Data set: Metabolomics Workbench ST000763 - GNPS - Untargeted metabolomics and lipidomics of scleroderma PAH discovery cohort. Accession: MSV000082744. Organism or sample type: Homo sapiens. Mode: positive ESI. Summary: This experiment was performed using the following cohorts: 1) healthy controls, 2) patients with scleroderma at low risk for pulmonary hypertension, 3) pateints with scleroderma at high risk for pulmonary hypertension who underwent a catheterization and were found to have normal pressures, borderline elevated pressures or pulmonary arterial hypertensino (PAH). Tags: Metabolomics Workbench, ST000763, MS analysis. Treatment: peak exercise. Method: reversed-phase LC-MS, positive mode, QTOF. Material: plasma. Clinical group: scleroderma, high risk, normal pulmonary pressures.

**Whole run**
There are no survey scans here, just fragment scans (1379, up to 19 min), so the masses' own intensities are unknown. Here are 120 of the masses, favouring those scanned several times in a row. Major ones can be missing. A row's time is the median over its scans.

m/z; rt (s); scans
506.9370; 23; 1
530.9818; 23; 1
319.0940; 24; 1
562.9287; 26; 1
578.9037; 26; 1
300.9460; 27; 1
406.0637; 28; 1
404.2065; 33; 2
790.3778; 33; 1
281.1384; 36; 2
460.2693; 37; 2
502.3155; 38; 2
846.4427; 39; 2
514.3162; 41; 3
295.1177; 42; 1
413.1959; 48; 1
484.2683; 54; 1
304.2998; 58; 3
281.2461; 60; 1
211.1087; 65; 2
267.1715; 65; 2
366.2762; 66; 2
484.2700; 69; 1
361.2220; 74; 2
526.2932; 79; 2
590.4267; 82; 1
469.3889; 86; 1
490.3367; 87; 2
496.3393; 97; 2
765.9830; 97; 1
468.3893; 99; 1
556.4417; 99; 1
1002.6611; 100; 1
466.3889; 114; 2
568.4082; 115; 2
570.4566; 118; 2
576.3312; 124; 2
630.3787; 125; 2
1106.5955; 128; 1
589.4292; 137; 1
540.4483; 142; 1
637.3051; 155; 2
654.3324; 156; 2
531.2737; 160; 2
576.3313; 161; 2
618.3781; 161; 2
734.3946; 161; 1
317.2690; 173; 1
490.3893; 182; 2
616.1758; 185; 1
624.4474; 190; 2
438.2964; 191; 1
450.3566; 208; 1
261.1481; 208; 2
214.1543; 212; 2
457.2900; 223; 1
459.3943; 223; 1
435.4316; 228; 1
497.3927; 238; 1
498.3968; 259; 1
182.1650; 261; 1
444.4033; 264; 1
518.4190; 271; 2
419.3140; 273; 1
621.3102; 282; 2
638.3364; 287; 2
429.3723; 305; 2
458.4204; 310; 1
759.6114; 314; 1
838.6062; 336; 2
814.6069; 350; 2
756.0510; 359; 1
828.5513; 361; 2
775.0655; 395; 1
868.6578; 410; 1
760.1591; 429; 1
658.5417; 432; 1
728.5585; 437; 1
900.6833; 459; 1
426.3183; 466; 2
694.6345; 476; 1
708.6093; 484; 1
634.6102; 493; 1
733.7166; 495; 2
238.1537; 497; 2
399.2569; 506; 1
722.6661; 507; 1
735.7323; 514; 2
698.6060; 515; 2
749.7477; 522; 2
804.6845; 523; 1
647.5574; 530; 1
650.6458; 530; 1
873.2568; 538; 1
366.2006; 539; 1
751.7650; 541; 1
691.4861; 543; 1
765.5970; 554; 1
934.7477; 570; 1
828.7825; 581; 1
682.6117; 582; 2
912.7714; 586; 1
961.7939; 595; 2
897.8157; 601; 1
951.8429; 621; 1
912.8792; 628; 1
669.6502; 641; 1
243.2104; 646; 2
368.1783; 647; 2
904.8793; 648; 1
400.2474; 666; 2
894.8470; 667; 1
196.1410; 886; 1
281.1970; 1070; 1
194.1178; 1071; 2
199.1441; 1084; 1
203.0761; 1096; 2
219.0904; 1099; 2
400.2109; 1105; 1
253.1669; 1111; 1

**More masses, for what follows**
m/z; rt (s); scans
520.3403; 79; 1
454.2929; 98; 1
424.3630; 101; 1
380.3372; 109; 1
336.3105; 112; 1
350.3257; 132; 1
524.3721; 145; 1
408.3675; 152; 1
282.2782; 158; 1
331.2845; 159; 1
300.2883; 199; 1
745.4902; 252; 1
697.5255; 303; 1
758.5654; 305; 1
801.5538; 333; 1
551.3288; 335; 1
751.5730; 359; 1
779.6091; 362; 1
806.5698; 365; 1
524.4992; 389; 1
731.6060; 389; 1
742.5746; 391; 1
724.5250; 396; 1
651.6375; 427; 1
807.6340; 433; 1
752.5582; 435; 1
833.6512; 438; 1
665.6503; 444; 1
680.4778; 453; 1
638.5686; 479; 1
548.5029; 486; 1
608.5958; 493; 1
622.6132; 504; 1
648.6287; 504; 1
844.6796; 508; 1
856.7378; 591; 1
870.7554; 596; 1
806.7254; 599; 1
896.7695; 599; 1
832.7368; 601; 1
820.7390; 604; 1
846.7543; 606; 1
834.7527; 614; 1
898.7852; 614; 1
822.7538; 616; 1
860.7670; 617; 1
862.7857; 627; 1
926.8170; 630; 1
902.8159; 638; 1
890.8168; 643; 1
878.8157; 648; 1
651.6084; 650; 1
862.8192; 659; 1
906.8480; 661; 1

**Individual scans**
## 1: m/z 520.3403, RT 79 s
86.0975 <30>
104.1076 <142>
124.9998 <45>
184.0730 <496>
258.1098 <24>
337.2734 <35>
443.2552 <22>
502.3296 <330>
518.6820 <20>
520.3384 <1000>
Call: Fragments are those of a lysophosphatidylcholine. Mass fits LPC 18:2, C26H50NO7P, as [M+H]+. Double-bond position and branching are not determined.
Assigned peaks: 104.1076 = C5H14NO+; 124.9998 = C2H6O4P+; 184.0730 = C5H15NO4P+; 258.1098 = C8H21NO6P+; 337.2734 = C21H37O3+; 443.2552 = C23H40O6P+; 502.3296 = C26H49NO6P+ loss of H2O; 520.3384 = precursor

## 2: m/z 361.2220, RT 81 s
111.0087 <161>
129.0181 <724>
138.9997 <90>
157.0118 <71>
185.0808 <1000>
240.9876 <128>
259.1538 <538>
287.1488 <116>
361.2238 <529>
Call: Level 2: Tributyl citrate | C18H32O7 | [M+H]+ | CCCCOC(=O)CC(O)(CC(=O)OCCCC)C(=O)OCCCC A positional isomer or stereoisomer could give the same spectrum. (Organic acids and derivatives / Carboxylic acids and derivatives).
Assigned peaks: 129.0181 = C5H5O4+; 185.0808 = C9H13O4+; 259.1538 = C13H23O5+; 361.2238 = precursor

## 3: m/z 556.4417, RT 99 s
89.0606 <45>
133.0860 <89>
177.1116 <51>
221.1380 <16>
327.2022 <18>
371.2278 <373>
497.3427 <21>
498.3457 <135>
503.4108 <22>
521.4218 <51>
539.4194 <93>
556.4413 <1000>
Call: [M+NH4]+ of C28H58O9; a weak lead is Octaethylene glycol monododecyl ether, CCCCCCCCCCCCOCCOCCOCCOCCOCCOCCOCCOCCO or something close to it. Confidence 0.60. Class: Organooxygen compounds.
Assigned peaks: 89.0606 = C4H9O2+; 133.0860 = C6H13O3+; 177.1116 = C8H17O4+; 221.1380 = C10H21O5+; 327.2022 = C14H31O8+; 371.2278 = C16H35O9+; 556.4413 = precursor

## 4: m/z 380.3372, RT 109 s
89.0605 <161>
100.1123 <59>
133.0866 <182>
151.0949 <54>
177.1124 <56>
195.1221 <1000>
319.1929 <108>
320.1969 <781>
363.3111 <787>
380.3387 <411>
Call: Likely 3,6,9,12-Tetraoxatetracosan-1-ol, CCCCCCCCCCCCOCCOCCOCCOCCO or a close isomer (C20H42O5, [M+NH4]+). Confidence 0.76. Class: Organooxygen compounds.
Assigned peaks: 195.1221 = C8H19O5+; 363.3111 = C20H43O5+ loss of NH3; 380.3387 = precursor

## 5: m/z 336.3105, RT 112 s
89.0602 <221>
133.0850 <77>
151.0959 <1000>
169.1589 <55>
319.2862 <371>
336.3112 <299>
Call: Likely Triethylene Glycol Monododecyl Ether, CCCCCCCCCCCCOCCOCCOCCO or a close isomer (C18H38O4, [M+NH4]+). Confidence 0.80. Class: Organooxygen compounds.
Assigned peaks: 151.0959 = C6H15O4+; 169.1589 = C11H21O+; 319.2862 = C18H39O4+ loss of NH3; 336.3112 = precursor

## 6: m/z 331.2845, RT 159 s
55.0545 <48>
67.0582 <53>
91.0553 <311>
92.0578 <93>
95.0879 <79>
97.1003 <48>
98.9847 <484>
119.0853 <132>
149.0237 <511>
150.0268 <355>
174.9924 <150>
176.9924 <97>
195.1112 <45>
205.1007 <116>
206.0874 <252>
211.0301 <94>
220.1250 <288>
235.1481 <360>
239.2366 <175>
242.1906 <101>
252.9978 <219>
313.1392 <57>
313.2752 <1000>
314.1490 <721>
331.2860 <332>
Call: A weak lead: MG 16:0, C19H38O4, [M+H]+.

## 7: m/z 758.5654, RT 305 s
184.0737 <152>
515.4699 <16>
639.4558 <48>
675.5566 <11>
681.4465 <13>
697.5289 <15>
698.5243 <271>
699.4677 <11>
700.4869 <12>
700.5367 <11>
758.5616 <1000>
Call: Level 3: PC 34:2 | C42H80NO8P | [M+H]+. Only the total of carbons and double bonds is known.
Assigned peaks: 184.0737 = C5H15NO4P+; 698.5243 = C40H75O7P+•; 758.5616 = precursor

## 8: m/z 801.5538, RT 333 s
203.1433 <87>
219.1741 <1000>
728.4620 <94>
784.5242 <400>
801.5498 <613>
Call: [M+NH4]+ of C48H69N3O6; best candidate, uncertain: Irganox 3114, CC(C)(C)c1cc(Cn2c(=O)n(Cc3cc(C(C)(C)C)c(O)c(C(C)(C)C)c3)c(=O)n(Cc3cc(C(C)(C)C)c(O)c(C(C)(C)C)c3)c2=O)cc(C(C)(C)C)c1O. Confidence 0.66. Class: Benzene and substituted derivatives.
Chance of each structure for C48H69N3O6 [M+NH4]+: 0.66 Irganox 3114, CC(C)(C)c1cc(Cn2c(=O)n(Cc3cc(C(C)(C)C)c(O)c(C(C)(C)C)c3)c(=O)n(Cc3cc(C(C)(C)C)c(O)c(C(C)(C)C)c3)c2=O)cc(C(C)(C)C)c1O; 0.34 not listed
Assigned peaks: 203.1433 = C14H19O+; 219.1741 = C15H23O+; 728.4620 = C44H62N3O6+ loss of C4H11N; 784.5242 = C48H70N3O6+ loss of NH3; 801.5498 = precursor

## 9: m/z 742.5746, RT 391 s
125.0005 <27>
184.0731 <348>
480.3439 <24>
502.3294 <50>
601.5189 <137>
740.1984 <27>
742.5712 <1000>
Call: [M+H]+ of PC O-34:3, C42H80NO7P (rule-based lipid annotation).
Assigned peaks: 125.0005 = C2H6O4P+; 184.0731 = C5H15NO4P+; 480.3439 = C24H51NO6P+; 502.3294 = C26H49NO6P+; 601.5189 = C39H69O4+; 742.5712 = precursor

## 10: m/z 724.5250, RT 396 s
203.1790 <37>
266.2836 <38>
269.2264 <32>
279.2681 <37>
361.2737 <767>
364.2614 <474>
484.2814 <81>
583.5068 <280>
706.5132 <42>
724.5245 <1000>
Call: A weak lead: PE O-36:5, C41H74NO7P, [M+H]+. Confidence 0.59.
Assigned peaks: 203.1790 = C15H23+; 266.2836 = C18H36N+; 269.2264 = C20H29+; 279.2681 = C19H35O+; 361.2737 = C23H37O3+; 364.2614 = C18H39NO4P+; 484.2814 = C25H43NO6P+; 583.5068 = C39H67O3+; 706.5132 = C41H73NO6P+ loss of H2O; 724.5245 = precursor

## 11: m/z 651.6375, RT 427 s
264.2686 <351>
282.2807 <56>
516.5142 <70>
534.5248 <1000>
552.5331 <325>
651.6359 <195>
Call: Lipid Cer 41:2;O2 (C41H79NO3, [M+NH4]+); chains and positions are not fixed. Confidence 0.91.
Assigned peaks: 264.2686 = C18H34N+; 282.2807 = C18H36NO+; 534.5248 = C35H68NO2+; 552.5331 = C35H70NO3+ loss of C6H13N; 651.6359 = precursor

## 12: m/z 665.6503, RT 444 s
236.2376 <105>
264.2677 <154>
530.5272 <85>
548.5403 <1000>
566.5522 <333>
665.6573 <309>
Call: Likely the lipid Cer 42:2;O2 (C42H81NO3, [M+NH4]+). Confidence 0.76.
Assigned peaks: 236.2376 = C16H30N+; 264.2677 = C18H34N+; 548.5403 = C36H70NO2+; 566.5522 = C36H72NO3+ loss of C6H13N; 665.6573 = precursor

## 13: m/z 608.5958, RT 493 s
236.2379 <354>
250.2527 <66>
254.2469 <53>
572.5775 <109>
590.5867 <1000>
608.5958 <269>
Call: A weak lead: Cer 39:1;O2, C39H77NO3, [M+H]+. Confidence 0.62.
Assigned peaks: 236.2379 = C16H30N+; 250.2527 = C17H32N+; 254.2469 = C16H32NO+; 572.5775 = C39H74NO+ loss of 2 H2O; 590.5867 = C39H76NO2+ loss of H2O; 608.5958 = precursor

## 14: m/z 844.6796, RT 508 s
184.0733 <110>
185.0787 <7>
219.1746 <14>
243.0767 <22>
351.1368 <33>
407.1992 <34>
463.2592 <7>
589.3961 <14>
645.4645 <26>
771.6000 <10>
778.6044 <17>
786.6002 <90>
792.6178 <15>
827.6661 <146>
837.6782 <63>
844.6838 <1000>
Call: Level 3: PC 40:1 | C48H94NO8P | [M+H]+.
Assigned peaks: 184.0733 = C5H15NO4P+; 219.1746 = C15H23O+; 243.0767 = C11H16O4P+; 463.2592 = C26H40O5P+; 786.6002 = C44H85NO8P+ loss of C4H10; 844.6838 = precursor

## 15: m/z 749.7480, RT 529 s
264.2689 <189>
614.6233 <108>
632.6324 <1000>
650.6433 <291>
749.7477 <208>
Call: Lipid Cer 48:2;O2 (C48H93NO3, [M+NH4]+); chains and positions are not fixed. Confidence 0.91.
Assigned peaks: 264.2689 = C18H34N+; 632.6324 = C42H82NO2+; 650.6433 = C42H84NO3+ loss of C6H13N; 749.7477 = precursor

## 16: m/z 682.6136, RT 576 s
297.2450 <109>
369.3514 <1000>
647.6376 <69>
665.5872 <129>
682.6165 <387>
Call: Lipid CE 18:2;O (C45H76O3, [M+NH4]+); chains and positions are not fixed. Confidence 0.98.
Assigned peaks: 297.2450 = C21H31N+•; 369.3514 = C27H45+; 665.5872 = C45H77O3+ loss of NH3; 682.6165 = precursor

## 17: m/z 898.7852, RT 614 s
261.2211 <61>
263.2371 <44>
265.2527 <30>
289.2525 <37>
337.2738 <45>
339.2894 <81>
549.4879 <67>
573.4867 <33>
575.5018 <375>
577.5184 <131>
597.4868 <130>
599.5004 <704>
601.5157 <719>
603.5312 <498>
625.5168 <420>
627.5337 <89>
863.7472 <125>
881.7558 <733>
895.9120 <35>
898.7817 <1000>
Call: Lipid: TG 54:5 (C57H100O6, [M+NH4]+). Only the total of carbons and double bonds is known.
Assigned peaks: 261.2211 = C18H29O+; 263.2371 = C18H31O+; 265.2527 = C18H33O+; 289.2525 = C20H33O+; 337.2738 = C21H37O3+; 339.2894 = C21H39O3+; 549.4879 = C35H65O4+; 573.4867 = C37H65O4+; 575.5018 = C37H67O4+; 577.5184 = C37H69O4+; 597.4868 = C39H65O4+; 599.5004 = C39H67O4+; 625.5168 = C41H69O4+; 627.5337 = C41H71O4+; 863.7472 = C57H99O5+ loss of H2O + NH3; 881.7558 = C57H101O6+ loss of NH3; 898.7817 = precursor

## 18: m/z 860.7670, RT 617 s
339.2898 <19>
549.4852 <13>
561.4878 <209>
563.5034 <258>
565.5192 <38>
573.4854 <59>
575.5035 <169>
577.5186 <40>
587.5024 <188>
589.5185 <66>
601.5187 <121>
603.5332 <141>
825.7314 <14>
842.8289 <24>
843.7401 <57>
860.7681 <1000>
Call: Level 3: TG 51:3 | C54H98O6 | [M+NH4]+. Sum composition; the individual chains are not resolved.
Assigned peaks: 339.2898 = C21H39O3+; 549.4852 = C35H65O4+; 561.4878 = C36H65O4+; 563.5034 = C36H67O4+; 565.5192 = C36H69O4+; 573.4854 = C37H65O4+; 575.5035 = C37H67O4+; 577.5186 = C37H69O4+; 587.5024 = C38H67O4+; 589.5185 = C38H69O4+; 601.5187 = C39H69O4+; 603.5332 = C39H71O4+; 825.7314 = C54H97O5+ loss of H2O + NH3; 843.7401 = C54H99O6+ loss of NH3; 860.7681 = precursor

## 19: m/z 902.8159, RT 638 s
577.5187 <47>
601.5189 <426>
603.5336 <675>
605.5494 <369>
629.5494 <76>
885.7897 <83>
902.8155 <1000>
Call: Level 3: TG 54:3 | C57H104O6 | [M+NH4]+. Only the total of carbons and double bonds is known.
Assigned peaks: 577.5187 = C37H69O4+; 601.5189 = C39H69O4+; 603.5336 = C39H71O4+; 605.5494 = C39H73O4+; 629.5494 = C41H73O4+; 885.7897 = C57H105O6+ loss of NH3; 902.8155 = precursor

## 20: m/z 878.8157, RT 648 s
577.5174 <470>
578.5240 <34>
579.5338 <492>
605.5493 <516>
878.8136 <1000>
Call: Level 3: TG 52:1 | C55H104O6 | [M+NH4]+.
Assigned peaks: 577.5174 = C37H69O4+; 579.5338 = C37H71O4+; 605.5493 = C39H73O4+; 878.8136 = precursor

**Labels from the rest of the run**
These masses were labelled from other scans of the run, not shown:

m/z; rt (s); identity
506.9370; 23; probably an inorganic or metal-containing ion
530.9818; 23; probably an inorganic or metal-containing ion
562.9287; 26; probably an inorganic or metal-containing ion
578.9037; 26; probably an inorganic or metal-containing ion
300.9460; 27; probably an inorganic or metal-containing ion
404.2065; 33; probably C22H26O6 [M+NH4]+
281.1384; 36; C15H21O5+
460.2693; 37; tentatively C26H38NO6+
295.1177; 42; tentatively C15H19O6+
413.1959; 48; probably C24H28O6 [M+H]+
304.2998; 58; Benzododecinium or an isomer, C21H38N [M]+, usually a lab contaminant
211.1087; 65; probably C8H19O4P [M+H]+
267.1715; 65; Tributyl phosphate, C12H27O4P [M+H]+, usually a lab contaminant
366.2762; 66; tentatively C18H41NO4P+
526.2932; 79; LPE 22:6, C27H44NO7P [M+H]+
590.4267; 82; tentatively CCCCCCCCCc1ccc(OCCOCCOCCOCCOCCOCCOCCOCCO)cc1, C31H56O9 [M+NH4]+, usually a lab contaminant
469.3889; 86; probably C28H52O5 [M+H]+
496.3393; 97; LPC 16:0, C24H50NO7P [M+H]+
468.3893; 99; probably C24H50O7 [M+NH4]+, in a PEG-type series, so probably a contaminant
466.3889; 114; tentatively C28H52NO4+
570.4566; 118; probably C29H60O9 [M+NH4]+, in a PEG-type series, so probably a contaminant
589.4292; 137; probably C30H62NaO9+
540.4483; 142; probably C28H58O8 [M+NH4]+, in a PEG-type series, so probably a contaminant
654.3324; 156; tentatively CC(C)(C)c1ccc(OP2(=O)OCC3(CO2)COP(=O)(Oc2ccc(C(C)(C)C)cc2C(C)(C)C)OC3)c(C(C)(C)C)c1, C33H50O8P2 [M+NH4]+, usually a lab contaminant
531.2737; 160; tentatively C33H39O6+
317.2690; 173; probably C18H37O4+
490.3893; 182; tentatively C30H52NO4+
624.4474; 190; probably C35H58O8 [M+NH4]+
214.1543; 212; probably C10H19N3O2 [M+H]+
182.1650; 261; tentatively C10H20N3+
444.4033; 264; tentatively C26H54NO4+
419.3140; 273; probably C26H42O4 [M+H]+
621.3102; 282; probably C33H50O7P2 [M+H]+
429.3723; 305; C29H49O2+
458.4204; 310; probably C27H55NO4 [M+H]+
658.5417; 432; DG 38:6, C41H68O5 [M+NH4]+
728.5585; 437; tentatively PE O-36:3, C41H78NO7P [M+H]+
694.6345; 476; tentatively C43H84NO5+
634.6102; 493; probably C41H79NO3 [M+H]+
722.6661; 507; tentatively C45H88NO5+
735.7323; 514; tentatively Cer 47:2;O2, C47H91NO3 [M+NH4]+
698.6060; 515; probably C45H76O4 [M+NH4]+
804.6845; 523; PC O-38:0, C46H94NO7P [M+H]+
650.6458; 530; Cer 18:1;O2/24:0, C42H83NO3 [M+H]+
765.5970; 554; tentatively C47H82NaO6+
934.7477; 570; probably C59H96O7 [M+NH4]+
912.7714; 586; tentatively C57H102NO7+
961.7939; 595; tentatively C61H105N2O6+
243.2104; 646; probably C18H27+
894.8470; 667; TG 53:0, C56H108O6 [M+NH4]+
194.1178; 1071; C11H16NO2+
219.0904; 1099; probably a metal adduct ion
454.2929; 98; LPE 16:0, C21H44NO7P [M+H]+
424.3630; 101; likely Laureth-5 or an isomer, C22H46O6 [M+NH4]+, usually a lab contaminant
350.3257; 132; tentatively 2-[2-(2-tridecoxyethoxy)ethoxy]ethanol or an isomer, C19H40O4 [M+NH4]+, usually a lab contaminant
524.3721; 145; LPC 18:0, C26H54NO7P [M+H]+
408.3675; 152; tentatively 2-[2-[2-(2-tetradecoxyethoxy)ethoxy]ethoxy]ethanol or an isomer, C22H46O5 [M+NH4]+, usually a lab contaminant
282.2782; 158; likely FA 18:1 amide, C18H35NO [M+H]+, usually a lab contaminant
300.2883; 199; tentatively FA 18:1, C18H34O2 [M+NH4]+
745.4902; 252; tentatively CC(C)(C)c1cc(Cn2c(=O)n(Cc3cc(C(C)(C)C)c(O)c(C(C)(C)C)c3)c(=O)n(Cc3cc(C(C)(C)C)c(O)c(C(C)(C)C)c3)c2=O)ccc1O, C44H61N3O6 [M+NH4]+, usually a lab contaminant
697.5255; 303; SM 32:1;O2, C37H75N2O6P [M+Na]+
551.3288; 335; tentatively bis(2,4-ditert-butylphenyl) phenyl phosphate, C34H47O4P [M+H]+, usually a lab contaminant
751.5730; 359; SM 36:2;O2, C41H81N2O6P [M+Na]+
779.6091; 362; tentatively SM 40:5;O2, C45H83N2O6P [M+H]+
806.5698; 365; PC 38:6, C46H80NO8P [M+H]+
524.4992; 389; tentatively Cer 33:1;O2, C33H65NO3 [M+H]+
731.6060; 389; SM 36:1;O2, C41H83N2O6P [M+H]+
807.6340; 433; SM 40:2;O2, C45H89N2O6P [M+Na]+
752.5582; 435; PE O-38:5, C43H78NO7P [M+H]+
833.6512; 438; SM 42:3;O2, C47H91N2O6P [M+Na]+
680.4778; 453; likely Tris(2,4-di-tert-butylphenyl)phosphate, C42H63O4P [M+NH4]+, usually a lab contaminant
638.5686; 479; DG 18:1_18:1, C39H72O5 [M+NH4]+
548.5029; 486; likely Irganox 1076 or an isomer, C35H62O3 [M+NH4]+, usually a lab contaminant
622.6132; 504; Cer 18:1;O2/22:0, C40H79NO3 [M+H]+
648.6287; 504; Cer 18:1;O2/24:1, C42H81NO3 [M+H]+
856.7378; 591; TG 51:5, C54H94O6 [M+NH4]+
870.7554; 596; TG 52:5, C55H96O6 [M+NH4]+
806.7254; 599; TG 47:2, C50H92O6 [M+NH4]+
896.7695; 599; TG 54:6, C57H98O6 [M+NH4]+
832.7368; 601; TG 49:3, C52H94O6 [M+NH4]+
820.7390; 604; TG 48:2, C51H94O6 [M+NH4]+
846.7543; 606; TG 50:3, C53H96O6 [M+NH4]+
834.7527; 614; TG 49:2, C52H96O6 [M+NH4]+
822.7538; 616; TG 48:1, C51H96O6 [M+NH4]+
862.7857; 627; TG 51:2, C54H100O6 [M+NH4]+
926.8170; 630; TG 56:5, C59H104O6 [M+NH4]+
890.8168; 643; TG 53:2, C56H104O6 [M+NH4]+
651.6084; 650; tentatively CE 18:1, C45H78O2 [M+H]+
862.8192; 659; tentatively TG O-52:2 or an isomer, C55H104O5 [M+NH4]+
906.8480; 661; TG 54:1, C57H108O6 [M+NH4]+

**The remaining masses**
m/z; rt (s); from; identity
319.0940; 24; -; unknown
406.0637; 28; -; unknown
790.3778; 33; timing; probably [2M+NH4]+ of the molecule that gives 404.2065 (C22H26O6)
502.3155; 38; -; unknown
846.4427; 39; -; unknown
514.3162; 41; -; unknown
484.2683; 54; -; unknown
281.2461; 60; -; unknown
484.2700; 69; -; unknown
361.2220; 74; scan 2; putatively Tributyl citrate, C18H32O7 [M+H]+, usually a lab contaminant
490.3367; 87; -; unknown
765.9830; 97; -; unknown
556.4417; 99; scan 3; tentatively Octaethylene glycol monododecyl ether or an isomer, C28H58O9 [M+NH4]+, usually a lab contaminant
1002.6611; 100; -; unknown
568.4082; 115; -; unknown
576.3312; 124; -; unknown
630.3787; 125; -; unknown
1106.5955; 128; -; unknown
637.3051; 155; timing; probably [M+H]+ of the molecule that gives 654.3324 (C33H50O8P2), usually a lab contaminant
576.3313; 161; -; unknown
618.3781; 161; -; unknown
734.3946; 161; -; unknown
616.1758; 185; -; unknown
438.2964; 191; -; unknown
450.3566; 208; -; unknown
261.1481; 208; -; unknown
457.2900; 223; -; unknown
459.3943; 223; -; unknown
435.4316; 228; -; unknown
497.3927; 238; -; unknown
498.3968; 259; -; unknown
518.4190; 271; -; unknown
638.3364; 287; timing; probably [M+NH4]+ of the molecule that gives 621.3102 (C33H50O7P2)
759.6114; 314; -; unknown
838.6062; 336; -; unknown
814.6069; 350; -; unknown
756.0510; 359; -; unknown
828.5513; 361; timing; probably [M+Na]+ of the molecule that gives 806.5698 (PC 38:6)
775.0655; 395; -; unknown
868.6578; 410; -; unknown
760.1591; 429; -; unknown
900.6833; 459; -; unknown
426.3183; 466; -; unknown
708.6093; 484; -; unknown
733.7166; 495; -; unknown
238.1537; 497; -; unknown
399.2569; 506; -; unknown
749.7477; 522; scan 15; Cer 48:2;O2, C48H93NO3 [M+NH4]+
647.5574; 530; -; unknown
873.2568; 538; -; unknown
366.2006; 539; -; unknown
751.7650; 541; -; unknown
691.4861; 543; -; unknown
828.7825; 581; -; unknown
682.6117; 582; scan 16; CE 18:2;O, C45H76O3 [M+NH4]+
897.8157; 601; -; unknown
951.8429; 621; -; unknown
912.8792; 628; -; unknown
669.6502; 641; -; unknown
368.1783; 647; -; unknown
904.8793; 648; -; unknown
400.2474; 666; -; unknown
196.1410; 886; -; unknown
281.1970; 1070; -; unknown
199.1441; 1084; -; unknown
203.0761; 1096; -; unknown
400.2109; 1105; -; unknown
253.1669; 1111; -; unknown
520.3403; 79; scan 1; LPC 18:2, C26H50NO7P [M+H]+
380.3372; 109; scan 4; likely 3,6,9,12-Tetraoxatetracosan-1-ol or an isomer, C20H42O5 [M+NH4]+, usually a lab contaminant
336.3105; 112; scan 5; likely Triethylene Glycol Monododecyl Ether or an isomer, C18H38O4 [M+NH4]+, usually a lab contaminant
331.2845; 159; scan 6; tentatively MG 16:0, C19H38O4 [M+H]+
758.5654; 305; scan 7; PC 34:2, C42H80NO8P [M+H]+
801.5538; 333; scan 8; tentatively Irganox 3114, C48H69N3O6 [M+NH4]+, usually a lab contaminant
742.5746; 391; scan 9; PC O-34:3, C42H80NO7P [M+H]+
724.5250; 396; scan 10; tentatively PE O-36:5, C41H74NO7P [M+H]+
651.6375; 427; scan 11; Cer 41:2;O2, C41H79NO3 [M+NH4]+
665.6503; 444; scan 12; likely Cer 42:2;O2, C42H81NO3 [M+NH4]+
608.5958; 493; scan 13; tentatively Cer 39:1;O2, C39H77NO3 [M+H]+
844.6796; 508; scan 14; PC 40:1, C48H94NO8P [M+H]+
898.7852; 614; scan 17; TG 54:5, C57H100O6 [M+NH4]+
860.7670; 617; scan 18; TG 51:3, C54H98O6 [M+NH4]+
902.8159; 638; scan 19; TG 54:3, C57H104O6 [M+NH4]+
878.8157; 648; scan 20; TG 52:1, C55H104O6 [M+NH4]+

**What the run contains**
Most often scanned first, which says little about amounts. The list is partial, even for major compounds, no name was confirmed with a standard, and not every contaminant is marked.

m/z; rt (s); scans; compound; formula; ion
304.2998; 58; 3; Benzododecinium or an isomer, usually a lab contaminant; C21H38N; [M]+
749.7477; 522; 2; Cer 48:2;O2; C48H93NO3; [M+NH4]+
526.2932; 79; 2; LPE 22:6; C27H44NO7P; [M+H]+
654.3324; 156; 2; tentatively CC(C)(C)c1ccc(OP2(=O)OCC3(CO2)COP(=O)(Oc2ccc(C(C)(C)C)cc2C(C)(C)C)OC3)c(C(C)(C)C)c1, usually a lab contaminant; C33H50O8P2; [M+NH4]+
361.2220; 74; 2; putatively Tributyl citrate, usually a lab contaminant; C18H32O7; [M+H]+
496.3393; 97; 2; LPC 16:0; C24H50NO7P; [M+H]+
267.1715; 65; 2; Tributyl phosphate, usually a lab contaminant; C12H27O4P; [M+H]+
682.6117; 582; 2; CE 18:2;O; C45H76O3; [M+NH4]+
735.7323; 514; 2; tentatively Cer 47:2;O2; C47H91NO3; [M+NH4]+
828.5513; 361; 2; PC 38:6; C46H80NO8P; probably [M+Na]+
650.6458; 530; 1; Cer 18:1;O2/24:0; C42H83NO3; [M+H]+
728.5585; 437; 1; tentatively PE O-36:3; C41H78NO7P; [M+H]+
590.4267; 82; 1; tentatively CCCCCCCCCc1ccc(OCCOCCOCCOCCOCCOCCOCCOCCO)cc1, usually a lab contaminant; C31H56O9; [M+NH4]+
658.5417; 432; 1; DG 38:6; C41H68O5; [M+NH4]+
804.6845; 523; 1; PC O-38:0; C46H94NO7P; [M+H]+
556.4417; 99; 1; tentatively Octaethylene glycol monododecyl ether or an isomer, usually a lab contaminant; C28H58O9; [M+NH4]+
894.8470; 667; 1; TG 53:0; C56H108O6; [M+NH4]+
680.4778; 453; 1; likely Tris(2,4-di-tert-butylphenyl)phosphate, usually a lab contaminant; C42H63O4P; [M+NH4]+
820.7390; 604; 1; TG 48:2; C51H94O6; [M+NH4]+
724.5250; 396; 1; tentatively PE O-36:5; C41H74NO7P; [M+H]+
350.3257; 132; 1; tentatively 2-[2-(2-tridecoxyethoxy)ethoxy]ethanol or an isomer, usually a lab contaminant; C19H40O4; [M+NH4]+
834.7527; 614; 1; TG 49:2; C52H96O6; [M+NH4]+
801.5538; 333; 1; tentatively Irganox 3114, usually a lab contaminant; C48H69N3O6; [M+NH4]+
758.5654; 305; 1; PC 34:2; C42H80NO8P; [M+H]+
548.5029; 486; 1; likely Irganox 1076 or an isomer, usually a lab contaminant; C35H62O3; [M+NH4]+
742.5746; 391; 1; PC O-34:3; C42H80NO7P; [M+H]+
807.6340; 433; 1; SM 40:2;O2; C45H89N2O6P; [M+Na]+
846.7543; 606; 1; TG 50:3; C53H96O6; [M+NH4]+
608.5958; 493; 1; tentatively Cer 39:1;O2; C39H77NO3; [M+H]+
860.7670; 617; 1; TG 51:3; C54H98O6; [M+NH4]+
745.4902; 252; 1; tentatively CC(C)(C)c1cc(Cn2c(=O)n(Cc3cc(C(C)(C)C)c(O)c(C(C)(C)C)c3)c(=O)n(Cc3cc(C(C)(C)C)c(O)c(C(C)(C)C)c3)c2=O)ccc1O, usually a lab contaminant; C44H61N3O6; [M+NH4]+
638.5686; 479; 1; DG 18:1_18:1; C39H72O5; [M+NH4]+
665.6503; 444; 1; likely Cer 42:2;O2; C42H81NO3; [M+NH4]+
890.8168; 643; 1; TG 53:2; C56H104O6; [M+NH4]+
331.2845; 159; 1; tentatively MG 16:0; C19H38O4; [M+H]+
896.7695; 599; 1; TG 54:6; C57H98O6; [M+NH4]+
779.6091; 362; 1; tentatively SM 40:5;O2; C45H83N2O6P; [M+H]+
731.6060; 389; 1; SM 36:1;O2; C41H83N2O6P; [M+H]+
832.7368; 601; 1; TG 49:3; C52H94O6; [M+NH4]+
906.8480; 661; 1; TG 54:1; C57H108O6; [M+NH4]+
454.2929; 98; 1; LPE 16:0; C21H44NO7P; [M+H]+
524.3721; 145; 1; LPC 18:0; C26H54NO7P; [M+H]+
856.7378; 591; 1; TG 51:5; C54H94O6; [M+NH4]+
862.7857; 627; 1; TG 51:2; C54H100O6; [M+NH4]+
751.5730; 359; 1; SM 36:2;O2; C41H81N2O6P; [M+Na]+
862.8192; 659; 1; tentatively TG O-52:2 or an isomer; C55H104O5; [M+NH4]+
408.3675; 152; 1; tentatively 2-[2-[2-(2-tetradecoxyethoxy)ethoxy]ethoxy]ethanol or an isomer, usually a lab contaminant; C22H46O5; [M+NH4]+
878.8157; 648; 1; TG 52:1; C55H104O6; [M+NH4]+
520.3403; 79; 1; LPC 18:2; C26H50NO7P; [M+H]+
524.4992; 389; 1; tentatively Cer 33:1;O2; C33H65NO3; [M+H]+
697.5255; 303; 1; SM 32:1;O2; C37H75N2O6P; [M+Na]+
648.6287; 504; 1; Cer 18:1;O2/24:1; C42H81NO3; [M+H]+
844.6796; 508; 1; PC 40:1; C48H94NO8P; [M+H]+
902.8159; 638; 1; TG 54:3; C57H104O6; [M+NH4]+
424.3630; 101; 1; likely Laureth-5 or an isomer, usually a lab contaminant; C22H46O6; [M+NH4]+
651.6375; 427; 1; Cer 41:2;O2; C41H79NO3; [M+NH4]+
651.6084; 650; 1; tentatively CE 18:1; C45H78O2; [M+H]+
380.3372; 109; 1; likely 3,6,9,12-Tetraoxatetracosan-1-ol or an isomer, usually a lab contaminant; C20H42O5; [M+NH4]+
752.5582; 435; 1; PE O-38:5; C43H78NO7P; [M+H]+
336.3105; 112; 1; likely Triethylene Glycol Monododecyl Ether or an isomer, usually a lab contaminant; C18H38O4; [M+NH4]+
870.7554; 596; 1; TG 52:5; C55H96O6; [M+NH4]+
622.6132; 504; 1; Cer 18:1;O2/22:0; C40H79NO3; [M+H]+
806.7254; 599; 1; TG 47:2; C50H92O6; [M+NH4]+
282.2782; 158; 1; likely FA 18:1 amide, usually a lab contaminant; C18H35NO; [M+H]+
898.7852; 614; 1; TG 54:5; C57H100O6; [M+NH4]+
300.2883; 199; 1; tentatively FA 18:1; C18H34O2; [M+NH4]+
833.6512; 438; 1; SM 42:3;O2; C47H91N2O6P; [M+Na]+
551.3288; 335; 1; tentatively bis(2,4-ditert-butylphenyl) phenyl phosphate, usually a lab contaminant; C34H47O4P; [M+H]+
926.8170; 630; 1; TG 56:5; C59H104O6; [M+NH4]+
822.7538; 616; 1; TG 48:1; C51H96O6; [M+NH4]+